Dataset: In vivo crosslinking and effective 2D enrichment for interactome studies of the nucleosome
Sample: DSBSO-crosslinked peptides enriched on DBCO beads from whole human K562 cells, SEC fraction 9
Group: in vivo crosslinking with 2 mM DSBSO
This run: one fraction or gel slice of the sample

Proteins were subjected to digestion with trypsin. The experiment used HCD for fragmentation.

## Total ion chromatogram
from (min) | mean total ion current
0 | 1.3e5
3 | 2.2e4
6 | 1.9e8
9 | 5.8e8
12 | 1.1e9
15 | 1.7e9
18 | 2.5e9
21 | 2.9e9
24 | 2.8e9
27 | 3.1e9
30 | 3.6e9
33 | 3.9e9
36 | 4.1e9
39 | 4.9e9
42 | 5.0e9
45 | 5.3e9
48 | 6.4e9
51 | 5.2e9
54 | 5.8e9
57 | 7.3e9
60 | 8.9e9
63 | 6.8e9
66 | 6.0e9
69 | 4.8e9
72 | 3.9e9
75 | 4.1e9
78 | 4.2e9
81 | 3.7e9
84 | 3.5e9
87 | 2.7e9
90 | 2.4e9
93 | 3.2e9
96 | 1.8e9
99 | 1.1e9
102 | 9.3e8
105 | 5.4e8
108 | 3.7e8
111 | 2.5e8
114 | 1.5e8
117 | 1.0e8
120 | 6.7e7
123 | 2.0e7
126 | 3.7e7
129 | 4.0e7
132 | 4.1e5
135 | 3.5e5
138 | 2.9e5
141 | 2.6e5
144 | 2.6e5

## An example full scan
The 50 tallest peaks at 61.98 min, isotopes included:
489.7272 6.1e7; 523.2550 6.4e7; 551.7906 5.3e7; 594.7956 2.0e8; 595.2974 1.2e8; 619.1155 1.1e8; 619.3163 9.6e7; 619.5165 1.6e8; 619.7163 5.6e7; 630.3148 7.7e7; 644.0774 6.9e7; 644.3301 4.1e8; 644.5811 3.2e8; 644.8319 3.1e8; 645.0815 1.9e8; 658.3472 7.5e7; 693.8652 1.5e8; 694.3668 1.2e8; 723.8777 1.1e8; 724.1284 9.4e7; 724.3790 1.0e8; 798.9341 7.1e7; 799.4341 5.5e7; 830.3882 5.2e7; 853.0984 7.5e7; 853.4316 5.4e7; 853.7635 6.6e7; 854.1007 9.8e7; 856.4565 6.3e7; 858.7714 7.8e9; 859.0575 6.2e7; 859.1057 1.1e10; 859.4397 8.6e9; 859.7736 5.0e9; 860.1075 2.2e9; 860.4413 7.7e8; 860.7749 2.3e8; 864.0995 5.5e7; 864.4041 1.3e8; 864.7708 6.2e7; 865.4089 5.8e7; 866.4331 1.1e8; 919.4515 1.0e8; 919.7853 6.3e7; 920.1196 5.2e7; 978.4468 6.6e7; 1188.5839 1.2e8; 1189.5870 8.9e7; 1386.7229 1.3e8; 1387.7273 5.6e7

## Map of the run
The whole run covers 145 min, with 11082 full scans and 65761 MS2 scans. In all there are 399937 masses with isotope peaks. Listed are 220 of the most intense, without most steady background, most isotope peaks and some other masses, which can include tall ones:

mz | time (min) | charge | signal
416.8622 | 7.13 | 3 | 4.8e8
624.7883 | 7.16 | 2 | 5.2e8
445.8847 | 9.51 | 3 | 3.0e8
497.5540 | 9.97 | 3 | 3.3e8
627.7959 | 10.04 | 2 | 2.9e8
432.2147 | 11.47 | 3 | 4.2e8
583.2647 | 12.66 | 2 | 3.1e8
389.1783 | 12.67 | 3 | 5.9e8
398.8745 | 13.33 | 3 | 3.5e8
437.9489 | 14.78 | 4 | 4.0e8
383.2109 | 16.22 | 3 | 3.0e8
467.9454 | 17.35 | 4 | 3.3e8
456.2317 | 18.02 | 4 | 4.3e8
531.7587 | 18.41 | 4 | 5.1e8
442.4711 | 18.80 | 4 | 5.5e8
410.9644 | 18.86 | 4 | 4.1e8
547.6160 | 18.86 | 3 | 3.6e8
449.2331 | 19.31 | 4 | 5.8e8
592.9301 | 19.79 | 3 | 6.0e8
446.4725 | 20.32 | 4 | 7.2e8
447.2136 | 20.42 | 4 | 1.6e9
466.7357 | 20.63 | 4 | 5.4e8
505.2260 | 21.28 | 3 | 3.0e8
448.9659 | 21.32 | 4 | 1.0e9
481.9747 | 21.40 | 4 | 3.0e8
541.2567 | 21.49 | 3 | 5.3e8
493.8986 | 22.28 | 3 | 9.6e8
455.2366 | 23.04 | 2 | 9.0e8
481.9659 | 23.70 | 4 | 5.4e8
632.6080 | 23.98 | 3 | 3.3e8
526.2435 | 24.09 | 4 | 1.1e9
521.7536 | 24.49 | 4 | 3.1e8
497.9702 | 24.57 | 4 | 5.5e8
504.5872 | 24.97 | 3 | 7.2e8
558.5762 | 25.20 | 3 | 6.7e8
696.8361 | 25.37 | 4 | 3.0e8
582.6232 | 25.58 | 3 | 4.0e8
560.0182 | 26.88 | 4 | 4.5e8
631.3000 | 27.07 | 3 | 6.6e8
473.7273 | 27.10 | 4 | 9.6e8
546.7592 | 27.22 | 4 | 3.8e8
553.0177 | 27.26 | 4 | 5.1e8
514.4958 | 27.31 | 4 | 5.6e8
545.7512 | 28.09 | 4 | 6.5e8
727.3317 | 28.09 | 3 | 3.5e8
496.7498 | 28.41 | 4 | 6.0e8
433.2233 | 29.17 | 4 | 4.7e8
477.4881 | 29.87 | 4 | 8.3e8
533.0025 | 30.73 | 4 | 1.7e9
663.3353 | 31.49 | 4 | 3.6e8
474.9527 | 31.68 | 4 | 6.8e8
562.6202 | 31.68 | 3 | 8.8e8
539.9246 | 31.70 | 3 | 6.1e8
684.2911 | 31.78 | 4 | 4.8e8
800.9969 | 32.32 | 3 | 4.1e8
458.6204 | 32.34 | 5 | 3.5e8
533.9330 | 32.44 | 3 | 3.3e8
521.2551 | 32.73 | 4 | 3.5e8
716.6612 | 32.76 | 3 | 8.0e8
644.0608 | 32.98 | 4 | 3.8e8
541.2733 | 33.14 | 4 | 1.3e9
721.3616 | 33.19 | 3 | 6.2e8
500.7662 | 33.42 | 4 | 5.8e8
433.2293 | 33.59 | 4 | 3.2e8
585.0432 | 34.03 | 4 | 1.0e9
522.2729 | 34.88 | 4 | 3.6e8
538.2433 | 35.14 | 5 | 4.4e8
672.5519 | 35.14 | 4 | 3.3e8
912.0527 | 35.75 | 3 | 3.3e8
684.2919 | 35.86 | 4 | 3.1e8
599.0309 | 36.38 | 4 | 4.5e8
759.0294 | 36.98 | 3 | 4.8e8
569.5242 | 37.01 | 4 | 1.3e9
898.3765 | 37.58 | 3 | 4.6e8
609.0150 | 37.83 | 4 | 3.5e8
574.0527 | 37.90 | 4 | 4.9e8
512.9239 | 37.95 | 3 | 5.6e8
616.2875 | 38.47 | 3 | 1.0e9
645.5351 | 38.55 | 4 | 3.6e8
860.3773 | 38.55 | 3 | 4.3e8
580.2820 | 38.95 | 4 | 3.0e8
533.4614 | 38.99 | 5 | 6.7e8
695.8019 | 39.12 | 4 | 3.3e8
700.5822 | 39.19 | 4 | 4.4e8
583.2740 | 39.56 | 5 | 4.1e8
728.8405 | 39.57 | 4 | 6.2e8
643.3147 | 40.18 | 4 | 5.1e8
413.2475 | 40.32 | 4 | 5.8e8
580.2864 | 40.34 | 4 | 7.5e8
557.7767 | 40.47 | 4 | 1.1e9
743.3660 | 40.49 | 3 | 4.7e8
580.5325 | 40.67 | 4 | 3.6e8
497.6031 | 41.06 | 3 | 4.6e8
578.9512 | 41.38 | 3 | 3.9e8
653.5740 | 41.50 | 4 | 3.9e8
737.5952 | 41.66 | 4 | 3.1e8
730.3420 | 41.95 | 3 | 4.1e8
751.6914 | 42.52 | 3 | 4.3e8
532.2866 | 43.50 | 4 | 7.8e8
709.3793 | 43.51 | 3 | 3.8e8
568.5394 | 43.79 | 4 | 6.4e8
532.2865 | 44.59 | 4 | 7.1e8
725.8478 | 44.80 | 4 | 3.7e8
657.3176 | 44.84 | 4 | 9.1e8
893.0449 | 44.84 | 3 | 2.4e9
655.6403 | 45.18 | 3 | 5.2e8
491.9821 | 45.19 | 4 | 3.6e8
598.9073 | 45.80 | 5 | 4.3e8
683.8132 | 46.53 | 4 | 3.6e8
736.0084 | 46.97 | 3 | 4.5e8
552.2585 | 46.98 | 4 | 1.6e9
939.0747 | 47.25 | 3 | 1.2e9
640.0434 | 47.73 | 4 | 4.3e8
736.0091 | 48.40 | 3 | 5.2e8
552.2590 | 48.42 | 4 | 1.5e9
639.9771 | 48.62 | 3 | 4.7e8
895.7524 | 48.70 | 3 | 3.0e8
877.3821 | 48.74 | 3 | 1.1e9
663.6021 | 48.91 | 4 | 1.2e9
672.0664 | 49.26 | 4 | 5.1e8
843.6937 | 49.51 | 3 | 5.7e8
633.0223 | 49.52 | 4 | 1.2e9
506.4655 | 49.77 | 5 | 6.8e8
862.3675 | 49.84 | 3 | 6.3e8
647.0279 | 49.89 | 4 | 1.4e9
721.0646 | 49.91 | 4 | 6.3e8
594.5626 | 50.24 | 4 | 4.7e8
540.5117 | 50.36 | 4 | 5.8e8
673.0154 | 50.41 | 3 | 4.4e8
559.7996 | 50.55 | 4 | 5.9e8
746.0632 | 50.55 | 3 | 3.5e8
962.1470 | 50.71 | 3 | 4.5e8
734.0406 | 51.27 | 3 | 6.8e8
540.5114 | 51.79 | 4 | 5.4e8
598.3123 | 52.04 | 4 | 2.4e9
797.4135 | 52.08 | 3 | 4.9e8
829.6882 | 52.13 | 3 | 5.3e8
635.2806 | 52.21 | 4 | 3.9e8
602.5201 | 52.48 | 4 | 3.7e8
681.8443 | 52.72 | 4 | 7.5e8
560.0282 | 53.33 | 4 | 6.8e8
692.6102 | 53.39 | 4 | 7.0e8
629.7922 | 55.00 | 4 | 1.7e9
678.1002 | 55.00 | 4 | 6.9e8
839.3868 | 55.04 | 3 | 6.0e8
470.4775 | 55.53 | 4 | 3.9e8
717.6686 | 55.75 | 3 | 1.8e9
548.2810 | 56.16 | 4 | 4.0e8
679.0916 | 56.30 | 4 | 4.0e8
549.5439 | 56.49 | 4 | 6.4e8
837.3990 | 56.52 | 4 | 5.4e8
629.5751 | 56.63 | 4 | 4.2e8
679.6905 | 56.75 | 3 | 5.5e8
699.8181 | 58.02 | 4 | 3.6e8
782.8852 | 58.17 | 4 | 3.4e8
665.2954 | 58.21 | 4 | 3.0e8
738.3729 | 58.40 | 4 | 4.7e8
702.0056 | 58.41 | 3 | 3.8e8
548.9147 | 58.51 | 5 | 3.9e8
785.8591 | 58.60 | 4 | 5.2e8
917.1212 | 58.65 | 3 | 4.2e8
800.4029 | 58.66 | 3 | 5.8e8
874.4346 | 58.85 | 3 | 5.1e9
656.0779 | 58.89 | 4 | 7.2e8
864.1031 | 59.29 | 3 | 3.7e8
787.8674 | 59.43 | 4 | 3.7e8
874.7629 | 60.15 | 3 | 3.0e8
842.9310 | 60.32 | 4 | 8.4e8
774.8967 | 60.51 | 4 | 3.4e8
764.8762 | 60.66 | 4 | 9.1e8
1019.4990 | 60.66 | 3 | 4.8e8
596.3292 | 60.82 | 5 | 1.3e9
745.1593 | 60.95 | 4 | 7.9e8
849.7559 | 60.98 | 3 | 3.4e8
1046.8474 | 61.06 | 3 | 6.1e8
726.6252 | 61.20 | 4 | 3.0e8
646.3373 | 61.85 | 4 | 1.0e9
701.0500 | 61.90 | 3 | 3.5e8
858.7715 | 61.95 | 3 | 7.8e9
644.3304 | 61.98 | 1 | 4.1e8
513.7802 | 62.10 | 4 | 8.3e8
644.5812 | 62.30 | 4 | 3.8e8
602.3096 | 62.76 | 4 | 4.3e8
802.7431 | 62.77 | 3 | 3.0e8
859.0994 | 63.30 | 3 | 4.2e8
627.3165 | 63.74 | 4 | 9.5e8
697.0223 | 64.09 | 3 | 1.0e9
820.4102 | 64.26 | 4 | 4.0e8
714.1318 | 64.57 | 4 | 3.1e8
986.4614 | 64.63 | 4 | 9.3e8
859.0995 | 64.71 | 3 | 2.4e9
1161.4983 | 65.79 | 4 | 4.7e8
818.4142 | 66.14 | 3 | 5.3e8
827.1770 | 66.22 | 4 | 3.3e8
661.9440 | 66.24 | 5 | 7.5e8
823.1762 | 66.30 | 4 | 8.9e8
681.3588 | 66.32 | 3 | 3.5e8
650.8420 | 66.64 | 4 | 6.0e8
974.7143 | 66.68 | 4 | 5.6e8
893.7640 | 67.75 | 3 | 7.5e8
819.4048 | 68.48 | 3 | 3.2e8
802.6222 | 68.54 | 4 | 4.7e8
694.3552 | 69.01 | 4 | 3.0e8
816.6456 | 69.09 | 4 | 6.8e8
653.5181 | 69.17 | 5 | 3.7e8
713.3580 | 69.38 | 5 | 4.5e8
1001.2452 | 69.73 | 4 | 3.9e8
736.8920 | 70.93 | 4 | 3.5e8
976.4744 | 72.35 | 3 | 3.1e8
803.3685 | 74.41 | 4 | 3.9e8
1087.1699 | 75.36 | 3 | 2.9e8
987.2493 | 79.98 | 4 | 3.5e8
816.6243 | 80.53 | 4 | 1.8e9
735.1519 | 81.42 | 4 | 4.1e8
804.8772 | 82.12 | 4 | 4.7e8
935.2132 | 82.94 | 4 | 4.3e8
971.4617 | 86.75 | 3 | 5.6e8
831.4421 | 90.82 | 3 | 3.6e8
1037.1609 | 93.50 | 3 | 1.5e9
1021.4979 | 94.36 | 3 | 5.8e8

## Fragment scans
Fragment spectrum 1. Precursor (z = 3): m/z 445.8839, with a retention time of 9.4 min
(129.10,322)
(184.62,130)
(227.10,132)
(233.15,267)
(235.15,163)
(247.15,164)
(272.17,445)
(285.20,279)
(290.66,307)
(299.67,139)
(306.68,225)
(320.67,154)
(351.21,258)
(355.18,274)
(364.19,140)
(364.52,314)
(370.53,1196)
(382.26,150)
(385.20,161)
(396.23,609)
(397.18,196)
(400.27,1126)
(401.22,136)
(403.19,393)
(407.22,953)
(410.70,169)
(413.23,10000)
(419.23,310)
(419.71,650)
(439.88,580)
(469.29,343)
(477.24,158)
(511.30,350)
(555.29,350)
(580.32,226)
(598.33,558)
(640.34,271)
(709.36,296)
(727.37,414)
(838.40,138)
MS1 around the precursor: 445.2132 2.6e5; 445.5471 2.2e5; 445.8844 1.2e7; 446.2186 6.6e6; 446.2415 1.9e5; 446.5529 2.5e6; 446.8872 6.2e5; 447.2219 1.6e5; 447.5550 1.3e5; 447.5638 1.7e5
Putative IDs:
* RKPEEES[Phospho]PRK: 99%
Interpreted peaks:
413.23  precursor-H3PO4³⁺
400.27  y(3)
419.71  b(7)-H3PO4²⁺
439.88  precursor-H2O³⁺
598.33  y(5)-H3PO4
727.37  y(6)-H3PO4
511.30  b(4)
469.29  y(4)-H3PO4
129.10  y(1)-H2O
285.20  b(2)
640.34  b(5)
247.15  b(4)-H2O²⁺
235.15  y(4)-H3PO4²⁺
385.20  b(6)²⁺
477.24  y(8)-H3PO4²⁺
320.67  b(5)²⁺
382.26  b(3)
364.19  y(6)-H3PO4²⁺
299.67  y(5)-H3PO4²⁺
838.40  b(7)-H3PO4
227.10  int PE

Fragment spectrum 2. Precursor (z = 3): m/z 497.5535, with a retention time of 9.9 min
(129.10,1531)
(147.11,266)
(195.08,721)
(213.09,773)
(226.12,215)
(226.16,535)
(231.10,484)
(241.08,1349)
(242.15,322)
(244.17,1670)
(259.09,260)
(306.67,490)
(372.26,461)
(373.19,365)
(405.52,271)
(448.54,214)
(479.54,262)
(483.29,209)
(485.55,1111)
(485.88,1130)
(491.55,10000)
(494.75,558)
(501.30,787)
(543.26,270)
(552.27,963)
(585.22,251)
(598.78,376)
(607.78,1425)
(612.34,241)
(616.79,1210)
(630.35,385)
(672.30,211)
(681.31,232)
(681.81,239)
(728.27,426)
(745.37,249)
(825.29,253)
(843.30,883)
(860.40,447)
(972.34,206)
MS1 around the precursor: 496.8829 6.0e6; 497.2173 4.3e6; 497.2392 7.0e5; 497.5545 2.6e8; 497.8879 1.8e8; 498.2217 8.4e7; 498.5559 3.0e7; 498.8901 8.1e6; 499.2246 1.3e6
Putative IDs:
* EEEDKDDEEKPK: 99%
Interpreted peaks:
491.55  precursor-H2O³⁺
244.17  y(2)
129.10  y(1)-H2O
607.78  y(10)-H2O²⁺
241.08  b(2)-H2O
616.79  y(10)²⁺
552.27  y(9)²⁺
843.30  b(7)-H2O
501.30  y(4)
494.75  y(8)²⁺
226.16  y(2)-H2O
306.67  y(5)-H2O²⁺
231.10  a(2)
372.26  y(3)
860.40  y(7)
728.27  b(6)-H2O
630.35  y(5)
373.19  y(6)²⁺
242.15  y(4)-H2O²⁺
543.26  y(9)-H2O²⁺
147.11  y(1)
259.09  b(2)
745.37  y(6)
612.34  y(5)-H2O
681.81  y(11)²⁺ M+1
681.31  y(11)²⁺
672.30  y(11)-H2O²⁺
483.29  y(4)-H2O
972.34  b(8)-H2O

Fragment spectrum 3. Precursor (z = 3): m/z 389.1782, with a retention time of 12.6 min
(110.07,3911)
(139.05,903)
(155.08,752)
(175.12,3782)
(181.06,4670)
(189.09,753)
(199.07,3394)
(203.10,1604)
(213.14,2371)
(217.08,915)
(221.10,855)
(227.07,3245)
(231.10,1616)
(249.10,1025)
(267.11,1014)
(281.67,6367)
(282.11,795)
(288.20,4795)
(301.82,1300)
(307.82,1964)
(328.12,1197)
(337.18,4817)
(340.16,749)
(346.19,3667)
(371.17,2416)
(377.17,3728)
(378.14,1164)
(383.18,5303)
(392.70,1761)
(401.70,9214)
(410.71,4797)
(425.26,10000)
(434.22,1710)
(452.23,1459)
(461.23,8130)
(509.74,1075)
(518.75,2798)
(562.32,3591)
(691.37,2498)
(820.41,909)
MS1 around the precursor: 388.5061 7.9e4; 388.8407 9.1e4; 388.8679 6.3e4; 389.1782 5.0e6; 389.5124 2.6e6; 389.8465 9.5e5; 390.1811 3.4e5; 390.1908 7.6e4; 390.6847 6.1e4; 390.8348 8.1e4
Putative IDs:
* EDTEEHHLR: 99%
Interpreted peaks:
425.26  y(3)
401.70  y(6)-H2O²⁺
461.23  y(7)²⁺
281.67  y(4)²⁺
383.18  precursor-H2O³⁺
337.18  y(5)-H2O²⁺
410.71  y(6)²⁺
288.20  y(2)
110.07  H immonium
175.12  y(1)
346.19  y(5)²⁺
562.32  y(4)
227.07  b(2)-H2O
518.75  y(8)²⁺
691.37  y(5)
213.14  y(3)²⁺
307.82  y(7)³⁺
231.10  int TE
203.10  int TE-CO
452.23  y(7)-H2O²⁺
328.12  b(3)-H2O
509.74  y(8)-H2O²⁺
249.10  int EH-H2O
267.11  int EH
217.08  a(2)
820.41  y(6)

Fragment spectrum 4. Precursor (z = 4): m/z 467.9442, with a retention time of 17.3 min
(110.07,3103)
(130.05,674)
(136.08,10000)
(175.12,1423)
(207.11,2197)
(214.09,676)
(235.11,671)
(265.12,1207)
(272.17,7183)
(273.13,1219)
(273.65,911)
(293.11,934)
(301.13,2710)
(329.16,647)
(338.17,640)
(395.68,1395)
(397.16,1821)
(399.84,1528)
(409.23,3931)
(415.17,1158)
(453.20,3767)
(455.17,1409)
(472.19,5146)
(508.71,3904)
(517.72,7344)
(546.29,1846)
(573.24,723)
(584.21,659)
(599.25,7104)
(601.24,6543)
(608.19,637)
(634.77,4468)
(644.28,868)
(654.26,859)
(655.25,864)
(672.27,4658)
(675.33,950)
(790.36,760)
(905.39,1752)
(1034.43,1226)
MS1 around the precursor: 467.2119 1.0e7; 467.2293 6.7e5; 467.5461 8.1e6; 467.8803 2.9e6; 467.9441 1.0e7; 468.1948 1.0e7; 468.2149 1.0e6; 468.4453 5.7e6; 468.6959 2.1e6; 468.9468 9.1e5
Putative IDs:
* HYNGEAYEDDEHHPR: 99%
Interpreted peaks:
136.08  Y immonium
517.72  y(8)²⁺
272.17  y(2)
599.25  y(9)²⁺
601.24  b(5)
472.19  b(4)
672.27  b(6)
634.77  y(10)²⁺
409.23  y(3)
508.71  y(8)-H2O²⁺
453.20  y(7)²⁺
110.07  H immonium
301.13  b(2)
207.11  int AY-CO
546.29  y(4)
397.16  b(3)-H2O
905.39  y(7)
399.84  y(9)³⁺
175.12  y(1)
455.17  b(4)-NH3
395.68  y(6)²⁺
1034.43  y(8)
273.13  a(2)
265.12  int YE-CO
415.17  b(3)
675.33  y(5)
293.11  int YE
273.65  y(4)²⁺
644.28  a(6)
655.25  b(6)-NH3
654.26  b(6)-H2O
790.36  y(6)
573.24  a(5)
235.11  int AY
584.21  b(5)-NH3
329.16  y(5)-H2O²⁺
338.17  y(5)²⁺

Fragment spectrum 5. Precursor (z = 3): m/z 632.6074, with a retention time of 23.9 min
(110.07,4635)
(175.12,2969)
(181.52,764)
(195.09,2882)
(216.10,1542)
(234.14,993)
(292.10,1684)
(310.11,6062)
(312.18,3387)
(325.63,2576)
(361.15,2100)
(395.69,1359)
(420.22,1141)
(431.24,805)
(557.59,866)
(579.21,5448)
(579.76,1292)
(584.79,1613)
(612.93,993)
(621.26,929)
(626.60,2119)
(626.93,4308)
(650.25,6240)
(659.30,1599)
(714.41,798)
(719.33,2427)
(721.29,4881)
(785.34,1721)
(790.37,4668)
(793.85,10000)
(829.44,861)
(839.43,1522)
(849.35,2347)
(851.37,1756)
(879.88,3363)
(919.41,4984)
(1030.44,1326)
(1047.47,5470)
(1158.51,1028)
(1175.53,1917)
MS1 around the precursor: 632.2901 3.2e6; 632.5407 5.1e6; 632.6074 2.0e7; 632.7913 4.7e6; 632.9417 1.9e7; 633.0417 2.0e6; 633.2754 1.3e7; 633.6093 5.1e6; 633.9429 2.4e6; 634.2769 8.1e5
Putative IDs:
* [Gln->pyro-Glu]-QSADHQAAEQFC[Carbamidomethyl]AFFR: 60%
Interpreted peaks:
650.25  b(6)
721.29  b(7)
110.07  H immonium
626.93  precursor-NH3³⁺
175.12  y(1)
325.63  b(6)²⁺
626.60  precursor-H2O³⁺
361.15  b(7)²⁺
1175.53  y(9)
579.76  y(9)-NH3²⁺
1158.51  y(9)-NH3

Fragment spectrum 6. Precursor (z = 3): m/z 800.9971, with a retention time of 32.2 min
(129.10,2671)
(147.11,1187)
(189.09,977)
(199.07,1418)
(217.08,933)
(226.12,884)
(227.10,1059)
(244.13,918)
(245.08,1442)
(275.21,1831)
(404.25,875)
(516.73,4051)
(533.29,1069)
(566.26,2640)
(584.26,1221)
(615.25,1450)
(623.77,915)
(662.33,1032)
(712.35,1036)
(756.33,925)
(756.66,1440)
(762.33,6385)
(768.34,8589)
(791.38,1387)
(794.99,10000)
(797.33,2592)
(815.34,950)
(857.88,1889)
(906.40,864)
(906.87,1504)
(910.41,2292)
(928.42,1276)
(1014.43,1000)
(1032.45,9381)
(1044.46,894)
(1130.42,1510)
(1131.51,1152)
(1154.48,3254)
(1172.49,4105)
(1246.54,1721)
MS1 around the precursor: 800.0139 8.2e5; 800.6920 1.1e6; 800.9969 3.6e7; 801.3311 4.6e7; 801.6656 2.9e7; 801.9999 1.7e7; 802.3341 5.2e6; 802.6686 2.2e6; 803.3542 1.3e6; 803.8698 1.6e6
Putative IDs:
* ESEDKPEIEDVGS[Phospho]DEEEEKK: 98%
Interpreted peaks:
794.99  precursor-H2O³⁺
1032.45  y(9)-H3PO4
768.34  precursor-H3PO4³⁺
1172.49  b(10)
516.73  y(9)-H3PO4²⁺
1154.48  b(10)-H2O
129.10  y(1)-H2O
566.26  y(10)-H3PO4²⁺
797.33  b(7)-H2O
910.41  b(8)-H2O
857.88  y(15)-H3PO4²⁺
275.21  y(2)
1246.54  y(11)-H3PO4
1130.42  y(9)
906.87  y(15)²⁺
615.25  y(10)²⁺
245.08  int ED
199.07  b(2)-H2O
791.38  y(6)
928.42  b(8)
584.26  int PEIED
147.11  y(1)
1131.51  y(10)-H3PO4
533.29  y(4)
227.10  int PE
662.33  y(5)
189.09  a(2)
815.34  b(7)
217.08  b(2)
244.13  int DK
623.77  y(11)-H3PO4²⁺
404.25  y(3)
906.40  y(7)

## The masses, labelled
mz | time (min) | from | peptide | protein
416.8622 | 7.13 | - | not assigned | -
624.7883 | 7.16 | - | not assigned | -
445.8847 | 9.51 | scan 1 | RKPEEES[Phospho]PRK | NASP
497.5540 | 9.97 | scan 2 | EEEDKDDEEKPK | HSP90AB1 (or a close relative)
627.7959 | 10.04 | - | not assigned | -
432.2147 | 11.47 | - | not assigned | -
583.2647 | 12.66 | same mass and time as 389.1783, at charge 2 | EDTEEHHLR | HNRNPA1 (or a close relative)
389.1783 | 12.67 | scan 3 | EDTEEHHLR | HNRNPA1 (or a close relative)
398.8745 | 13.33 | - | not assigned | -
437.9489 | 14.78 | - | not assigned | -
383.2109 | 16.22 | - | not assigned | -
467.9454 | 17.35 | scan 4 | HYNGEAYEDDEHHPR | DNAJA1
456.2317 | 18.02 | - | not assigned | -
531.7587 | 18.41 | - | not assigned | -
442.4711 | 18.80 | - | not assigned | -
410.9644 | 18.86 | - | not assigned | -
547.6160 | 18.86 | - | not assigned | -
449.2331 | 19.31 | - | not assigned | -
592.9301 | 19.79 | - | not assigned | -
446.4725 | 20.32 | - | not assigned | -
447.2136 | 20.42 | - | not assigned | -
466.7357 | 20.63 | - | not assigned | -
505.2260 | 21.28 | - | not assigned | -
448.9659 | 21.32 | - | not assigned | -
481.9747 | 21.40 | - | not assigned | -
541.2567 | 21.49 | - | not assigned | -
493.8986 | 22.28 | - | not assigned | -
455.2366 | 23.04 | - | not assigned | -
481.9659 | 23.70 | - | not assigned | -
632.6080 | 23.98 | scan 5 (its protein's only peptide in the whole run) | [Gln->pyro-Glu]-QSADHQAAEQFC[Carbamidomethyl]AFFR (uncertain) | JRK, if the peptide is right (rests on one peptide)
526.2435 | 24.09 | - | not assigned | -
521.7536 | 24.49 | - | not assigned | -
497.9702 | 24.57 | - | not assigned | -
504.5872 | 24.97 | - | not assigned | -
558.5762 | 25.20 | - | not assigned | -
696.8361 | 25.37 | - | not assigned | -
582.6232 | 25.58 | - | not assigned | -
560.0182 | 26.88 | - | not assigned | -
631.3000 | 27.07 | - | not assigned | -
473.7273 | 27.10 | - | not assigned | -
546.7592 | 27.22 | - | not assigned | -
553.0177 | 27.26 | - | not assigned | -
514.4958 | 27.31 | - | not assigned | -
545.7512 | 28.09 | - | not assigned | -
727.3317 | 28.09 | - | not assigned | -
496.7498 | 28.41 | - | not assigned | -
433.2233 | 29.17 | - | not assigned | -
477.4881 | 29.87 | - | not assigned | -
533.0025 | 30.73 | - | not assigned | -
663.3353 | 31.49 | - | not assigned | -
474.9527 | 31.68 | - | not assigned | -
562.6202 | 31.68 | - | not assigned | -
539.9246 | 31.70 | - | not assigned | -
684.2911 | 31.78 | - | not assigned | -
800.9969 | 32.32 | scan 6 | ESEDKPEIEDVGS[Phospho]DEEEEKK | HSP90AA1
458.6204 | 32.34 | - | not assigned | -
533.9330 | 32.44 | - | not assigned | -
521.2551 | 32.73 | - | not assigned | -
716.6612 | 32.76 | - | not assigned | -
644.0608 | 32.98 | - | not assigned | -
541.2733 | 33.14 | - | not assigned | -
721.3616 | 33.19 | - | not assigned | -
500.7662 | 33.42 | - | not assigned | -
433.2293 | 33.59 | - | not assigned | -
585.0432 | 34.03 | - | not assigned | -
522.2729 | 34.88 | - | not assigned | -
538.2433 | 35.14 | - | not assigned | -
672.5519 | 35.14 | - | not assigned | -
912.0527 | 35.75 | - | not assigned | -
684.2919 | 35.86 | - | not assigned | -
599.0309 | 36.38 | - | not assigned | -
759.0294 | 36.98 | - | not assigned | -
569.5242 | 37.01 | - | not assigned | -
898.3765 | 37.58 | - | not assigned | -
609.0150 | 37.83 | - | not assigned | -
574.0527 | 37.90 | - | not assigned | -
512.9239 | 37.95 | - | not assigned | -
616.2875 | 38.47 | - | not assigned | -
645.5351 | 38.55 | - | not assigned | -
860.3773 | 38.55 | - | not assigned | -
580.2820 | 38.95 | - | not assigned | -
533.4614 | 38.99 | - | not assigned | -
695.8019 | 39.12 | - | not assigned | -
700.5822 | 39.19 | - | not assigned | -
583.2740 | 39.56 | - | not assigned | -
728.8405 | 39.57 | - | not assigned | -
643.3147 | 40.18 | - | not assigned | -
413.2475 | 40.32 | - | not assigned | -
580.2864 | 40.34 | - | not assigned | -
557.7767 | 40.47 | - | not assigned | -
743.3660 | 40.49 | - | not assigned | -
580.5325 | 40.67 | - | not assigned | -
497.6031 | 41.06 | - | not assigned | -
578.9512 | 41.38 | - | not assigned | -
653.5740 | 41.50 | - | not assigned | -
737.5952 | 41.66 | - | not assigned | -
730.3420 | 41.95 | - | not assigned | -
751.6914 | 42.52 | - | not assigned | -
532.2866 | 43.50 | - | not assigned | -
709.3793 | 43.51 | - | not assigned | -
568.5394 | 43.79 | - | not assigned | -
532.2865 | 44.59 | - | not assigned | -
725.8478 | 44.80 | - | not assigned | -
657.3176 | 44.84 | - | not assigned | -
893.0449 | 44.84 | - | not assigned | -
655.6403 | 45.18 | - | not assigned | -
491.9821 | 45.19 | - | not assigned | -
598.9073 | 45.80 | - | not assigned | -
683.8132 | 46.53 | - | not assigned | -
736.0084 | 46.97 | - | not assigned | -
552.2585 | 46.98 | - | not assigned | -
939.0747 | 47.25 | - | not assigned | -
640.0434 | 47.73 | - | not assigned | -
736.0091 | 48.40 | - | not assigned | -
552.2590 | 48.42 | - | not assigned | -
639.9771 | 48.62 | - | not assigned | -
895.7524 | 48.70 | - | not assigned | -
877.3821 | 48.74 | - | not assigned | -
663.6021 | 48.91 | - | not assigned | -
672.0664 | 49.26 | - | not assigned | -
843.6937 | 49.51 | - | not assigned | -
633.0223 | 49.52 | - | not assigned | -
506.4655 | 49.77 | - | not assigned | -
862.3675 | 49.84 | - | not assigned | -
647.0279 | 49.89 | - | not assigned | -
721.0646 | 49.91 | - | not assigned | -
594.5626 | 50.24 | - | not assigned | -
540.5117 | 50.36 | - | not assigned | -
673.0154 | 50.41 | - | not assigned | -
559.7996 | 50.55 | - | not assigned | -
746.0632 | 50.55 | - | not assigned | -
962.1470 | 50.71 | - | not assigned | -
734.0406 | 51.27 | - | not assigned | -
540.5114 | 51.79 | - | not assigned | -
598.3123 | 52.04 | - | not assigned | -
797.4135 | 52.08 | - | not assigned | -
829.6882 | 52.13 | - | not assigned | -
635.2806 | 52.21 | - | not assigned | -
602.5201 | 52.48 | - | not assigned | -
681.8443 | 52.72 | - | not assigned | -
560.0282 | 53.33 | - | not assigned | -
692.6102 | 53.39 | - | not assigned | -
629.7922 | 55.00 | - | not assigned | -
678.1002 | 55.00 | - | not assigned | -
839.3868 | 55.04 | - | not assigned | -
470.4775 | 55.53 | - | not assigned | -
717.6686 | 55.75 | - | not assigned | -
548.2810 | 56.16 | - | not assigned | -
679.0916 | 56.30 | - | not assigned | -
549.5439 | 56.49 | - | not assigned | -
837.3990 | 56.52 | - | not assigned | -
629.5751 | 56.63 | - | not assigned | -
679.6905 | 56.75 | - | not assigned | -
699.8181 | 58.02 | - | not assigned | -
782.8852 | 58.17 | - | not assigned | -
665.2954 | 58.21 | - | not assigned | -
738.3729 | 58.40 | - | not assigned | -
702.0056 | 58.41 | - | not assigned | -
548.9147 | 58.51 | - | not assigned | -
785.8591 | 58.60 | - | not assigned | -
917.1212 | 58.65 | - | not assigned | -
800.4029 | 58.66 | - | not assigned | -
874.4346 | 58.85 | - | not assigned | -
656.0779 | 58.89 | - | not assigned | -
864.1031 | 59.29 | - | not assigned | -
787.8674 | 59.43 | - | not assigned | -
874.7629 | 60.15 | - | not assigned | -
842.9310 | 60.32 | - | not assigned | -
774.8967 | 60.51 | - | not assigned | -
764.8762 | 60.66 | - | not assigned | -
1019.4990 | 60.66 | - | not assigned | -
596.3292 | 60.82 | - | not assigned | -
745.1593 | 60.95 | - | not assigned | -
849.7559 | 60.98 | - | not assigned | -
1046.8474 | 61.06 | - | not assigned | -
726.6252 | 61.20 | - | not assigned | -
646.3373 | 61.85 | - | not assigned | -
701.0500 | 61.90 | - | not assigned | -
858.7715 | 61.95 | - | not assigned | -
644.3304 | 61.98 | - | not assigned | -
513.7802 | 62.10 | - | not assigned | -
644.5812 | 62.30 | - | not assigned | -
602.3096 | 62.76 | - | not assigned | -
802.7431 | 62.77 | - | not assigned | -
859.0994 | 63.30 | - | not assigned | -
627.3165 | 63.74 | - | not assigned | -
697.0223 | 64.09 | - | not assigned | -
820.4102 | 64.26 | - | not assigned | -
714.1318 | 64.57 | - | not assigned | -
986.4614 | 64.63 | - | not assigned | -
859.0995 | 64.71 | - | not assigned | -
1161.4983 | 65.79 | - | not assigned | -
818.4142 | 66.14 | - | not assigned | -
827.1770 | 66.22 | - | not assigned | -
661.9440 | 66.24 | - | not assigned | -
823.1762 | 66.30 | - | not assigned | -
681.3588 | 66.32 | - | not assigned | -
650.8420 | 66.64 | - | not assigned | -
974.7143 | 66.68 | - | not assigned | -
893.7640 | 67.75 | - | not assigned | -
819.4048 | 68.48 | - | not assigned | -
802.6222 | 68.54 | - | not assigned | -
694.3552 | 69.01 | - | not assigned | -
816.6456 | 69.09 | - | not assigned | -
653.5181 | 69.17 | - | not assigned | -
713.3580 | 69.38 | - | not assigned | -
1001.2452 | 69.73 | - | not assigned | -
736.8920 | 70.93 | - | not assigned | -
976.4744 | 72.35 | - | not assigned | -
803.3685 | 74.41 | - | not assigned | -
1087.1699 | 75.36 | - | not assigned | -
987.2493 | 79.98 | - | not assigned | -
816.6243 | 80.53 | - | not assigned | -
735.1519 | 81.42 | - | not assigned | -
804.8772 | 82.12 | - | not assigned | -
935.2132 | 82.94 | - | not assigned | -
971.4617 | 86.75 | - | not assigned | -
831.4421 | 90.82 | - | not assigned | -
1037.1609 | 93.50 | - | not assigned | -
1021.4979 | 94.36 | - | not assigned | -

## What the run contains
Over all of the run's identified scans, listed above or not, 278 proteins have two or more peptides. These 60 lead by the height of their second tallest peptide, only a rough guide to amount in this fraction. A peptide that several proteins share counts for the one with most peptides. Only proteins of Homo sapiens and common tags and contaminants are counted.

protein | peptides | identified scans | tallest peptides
Heat shock protein HSP 90-alpha (HSP90AA1, P07900) | 9 | 10 | 4.1e8 1.4e8 4.1e7
Elongation factor 1-alpha 1 (EEF1A1, P68104) (or a close relative) | 18 | 100 | 3.6e8 1.3e8 3.0e7
Heterogeneous nuclear ribonucleoprotein A1 (HNRNPA1, P09651) | 19 | 23 | 5.9e8 1.2e8 6.6e7
Heat shock protein HSP 90-beta (HSP90AB1, P08238) | 14 | 15 | 3.3e8 1.2e8 9.0e7
GTP-binding nuclear protein Ran (RAN, P62826) | 3 | 4 | 9.3e7 6.5e7 7.0e6
Alpha-actinin-4 (ACTN4, O43707) | 7 | 7 | 6.8e7 6.1e7 4.4e7
Actin, cytoplasmic 2 (ACTG1, P63261) (or a close relative) | 18 | 25 | 6.1e7 6.0e7 3.7e7
Nuclear autoantigenic sperm protein (NASP, P49321) | 6 | 6 | 3.0e8 6.0e7 1.9e7
Heterogeneous nuclear ribonucleoproteins A2/B1 (HNRNPA2B1, P22626) | 12 | 12 | 1.1e8 4.7e7 4.0e7
Heterogeneous nuclear ribonucleoprotein U (HNRNPU, Q00839) | 14 | 14 | 6.6e7 4.6e7 2.1e7
Hemoglobin subunit zeta (HBZ, P02008) | 3 | 3 | 5.4e7 4.5e7 7.4e6
Stress-induced-phosphoprotein 1 (STIP1, P31948) | 4 | 4 | 5.4e7 4.4e7 1.5e7
Glucose-6-phosphate isomerase (GPI, P06744) | 3 | 28 | 1.2e8 4.3e7 1.7e7
Calreticulin (CALR, P27797) | 11 | 13 | 1.7e8 4.3e7 2.8e7
Elongation factor 1-delta (EEF1D, P29692) | 3 | 3 | 5.2e7 3.9e7 7.7e6
ATP-dependent RNA helicase A (DHX9, Q08211) | 5 | 5 | 5.7e7 3.8e7 3.3e7
Tubulin beta chain (TUBB, P07437) | 7 | 7 | 6.6e7 3.7e7 1.5e7
Pyruvate kinase PKM (PKM, P14618) | 4 | 7 | 5.3e7 3.7e7 7.4e6
Lupus La protein (SSB, P05455) | 4 | 5 | 2.2e8 3.4e7 1.9e7
Sarcoplasmic reticulum histidine-rich calcium-binding protein (HRC, P23327) | 13 | 14 | 4.2e7 3.3e7 1.7e7
Heterogeneous nuclear ribonucleoprotein A3 (HNRNPA3, P51991) | 10 | 10 | 3.8e7 3.3e7 3.3e7
Peroxiredoxin-1 (PRDX1, Q06830) | 6 | 6 | 6.7e7 3.2e7 2.6e7
Splicing factor, proline- and glutamine-rich (SFPQ, P23246) | 7 | 9 | 1.9e8 2.6e7 1.3e7
Matrin-3 (MATR3, P43243) | 9 | 10 | 1.0e8 2.5e7 2.5e7
Glyceraldehyde-3-phosphate dehydrogenase (GAPDH, P04406) | 8 | 10 | 3.2e7 2.5e7 2.0e7
Cytochrome c oxidase subunit 6A1, mitochondrial (COX6A1, P12074) | 3 | 3 | 3.5e7 2.5e7 1.4e7
Nucleophosmin (NPM1, P06748) | 14 | 16 | 5.4e7 2.2e7 2.1e7
Heterogeneous nuclear ribonucleoprotein K (HNRNPK, P61978) | 9 | 9 | 4.0e7 2.2e7 1.3e7
Profilin-1 (PFN1, P07737) | 3 | 3 | 4.4e7 2.1e7 8.3e6
U2 snRNP-associated SURP motif-containing protein (U2SURP, O15042) | 2 | 2 | 3.6e7 2.1e7
RNA-binding motif protein, X chromosome (RBMX, P38159) | 7 | 7 | 3.6e7 2.0e7 7.1e6
Heterogeneous nuclear ribonucleoprotein D0 (HNRNPD, Q14103) | 5 | 5 | 7.4e7 2.0e7 9.5e6
Mitochondrial import receptor subunit TOM40 homolog (TOMM40, O96008) | 4 | 24 | 5.3e7 1.9e7 2.4e6
SERPINE1 mRNA-binding protein 1 (SERBP1, Q8NC51) | 8 | 11 | 1.3e8 1.8e7 1.3e7
Alanine--tRNA ligase, cytoplasmic (AARS1, P49588) | 4 | 6 | 7.7e7 1.8e7 3.5e6
Cofilin-1 (CFL1, P23528) | 5 | 5 | 1.8e7 1.8e7 1.1e7
Phosphatidylethanolamine-binding protein 1 (PEBP1, P30086) | 4 | 4 | 2.5e7 1.8e7 8.8e6
Heterogeneous nuclear ribonucleoproteins C1/C2 (HNRNPC, P07910) | 6 | 6 | 2.2e7 1.7e7 1.2e7
Peptidyl-prolyl cis-trans isomerase A (PPIA, P62937) | 4 | 5 | 9.7e7 1.7e7 1.4e7
High mobility group protein B1 (HMGB1, P09429) | 3 | 3 | 6.9e7 1.6e7 6.2e6
Elongation factor Tu, mitochondrial (TUFM, P49411) | 3 | 3 | 2.4e7 1.6e7 6.2e6
Serine hydroxymethyltransferase, mitochondrial (SHMT2, P34897) | 2 | 2 | 3.2e7 1.6e7
Fructose-bisphosphate aldolase A (ALDOA, P04075) | 10 | 10 | 3.0e7 1.5e7 1.0e7
Vimentin (VIM, P08670) | 7 | 7 | 1.0e8 1.5e7 8.4e6
Inosine-5'-monophosphate dehydrogenase 2 (IMPDH2, P12268) | 2 | 2 | 3.7e7 1.5e7
Alpha-enolase (ENO1, P06733) | 8 | 8 | 2.3e7 1.4e7 1.2e7
Polypyrimidine tract-binding protein 1 (PTBP1, P26599) | 8 | 8 | 1.8e7 1.4e7 1.2e7
Histone-binding protein RBBP7 (RBBP7, Q16576) | 5 | 5 | 2.2e7 1.3e7 3.7e6
Adenylyl cyclase-associated protein 1 (CAP1, Q01518) | 3 | 4 | 1.0e8 1.3e7 1.7e6
Protein SET (SET, Q01105) | 3 | 3 | 1.5e7 1.3e7 3.0e6
DnaJ homolog subfamily A member 1 (DNAJA1, P31689) | 2 | 3 | 3.3e8 1.3e7
Prostaglandin E synthase 3 (PTGES3, Q15185) | 2 | 2 | 1.4e7 1.3e7
Elongation factor 2 (EEF2, P13639) | 8 | 10 | 1.5e7 1.2e7 8.2e6
Bifunctional glutamate/proline--tRNA ligase (EPRS1, P07814) | 5 | 6 | 1.8e7 1.2e7 4.1e6
Ran-specific GTPase-activating protein (RANBP1, P43487) | 4 | 4 | 4.4e7 1.2e7 1.1e7
DAZ-associated protein 1 (DAZAP1, Q96EP5) | 3 | 3 | 1.3e7 1.2e7 3.8e6
PHD finger protein 6 (PHF6, Q8IWS0) | 3 | 3 | 1.4e7 1.2e7 4.4e6
Programmed cell death 6-interacting protein (PDCD6IP, Q8WUM4) | 2 | 2 | 1.3e7 1.2e7
Heterogeneous nuclear ribonucleoprotein H3 (HNRNPH3, P31942) | 2 | 5 | 1.5e7 1.1e7
KH domain-containing, RNA-binding, signal transduction-associated protein 1 (KHDRBS1, Q07666) | 4 | 4 | 4.6e7 1.1e7 5.7e6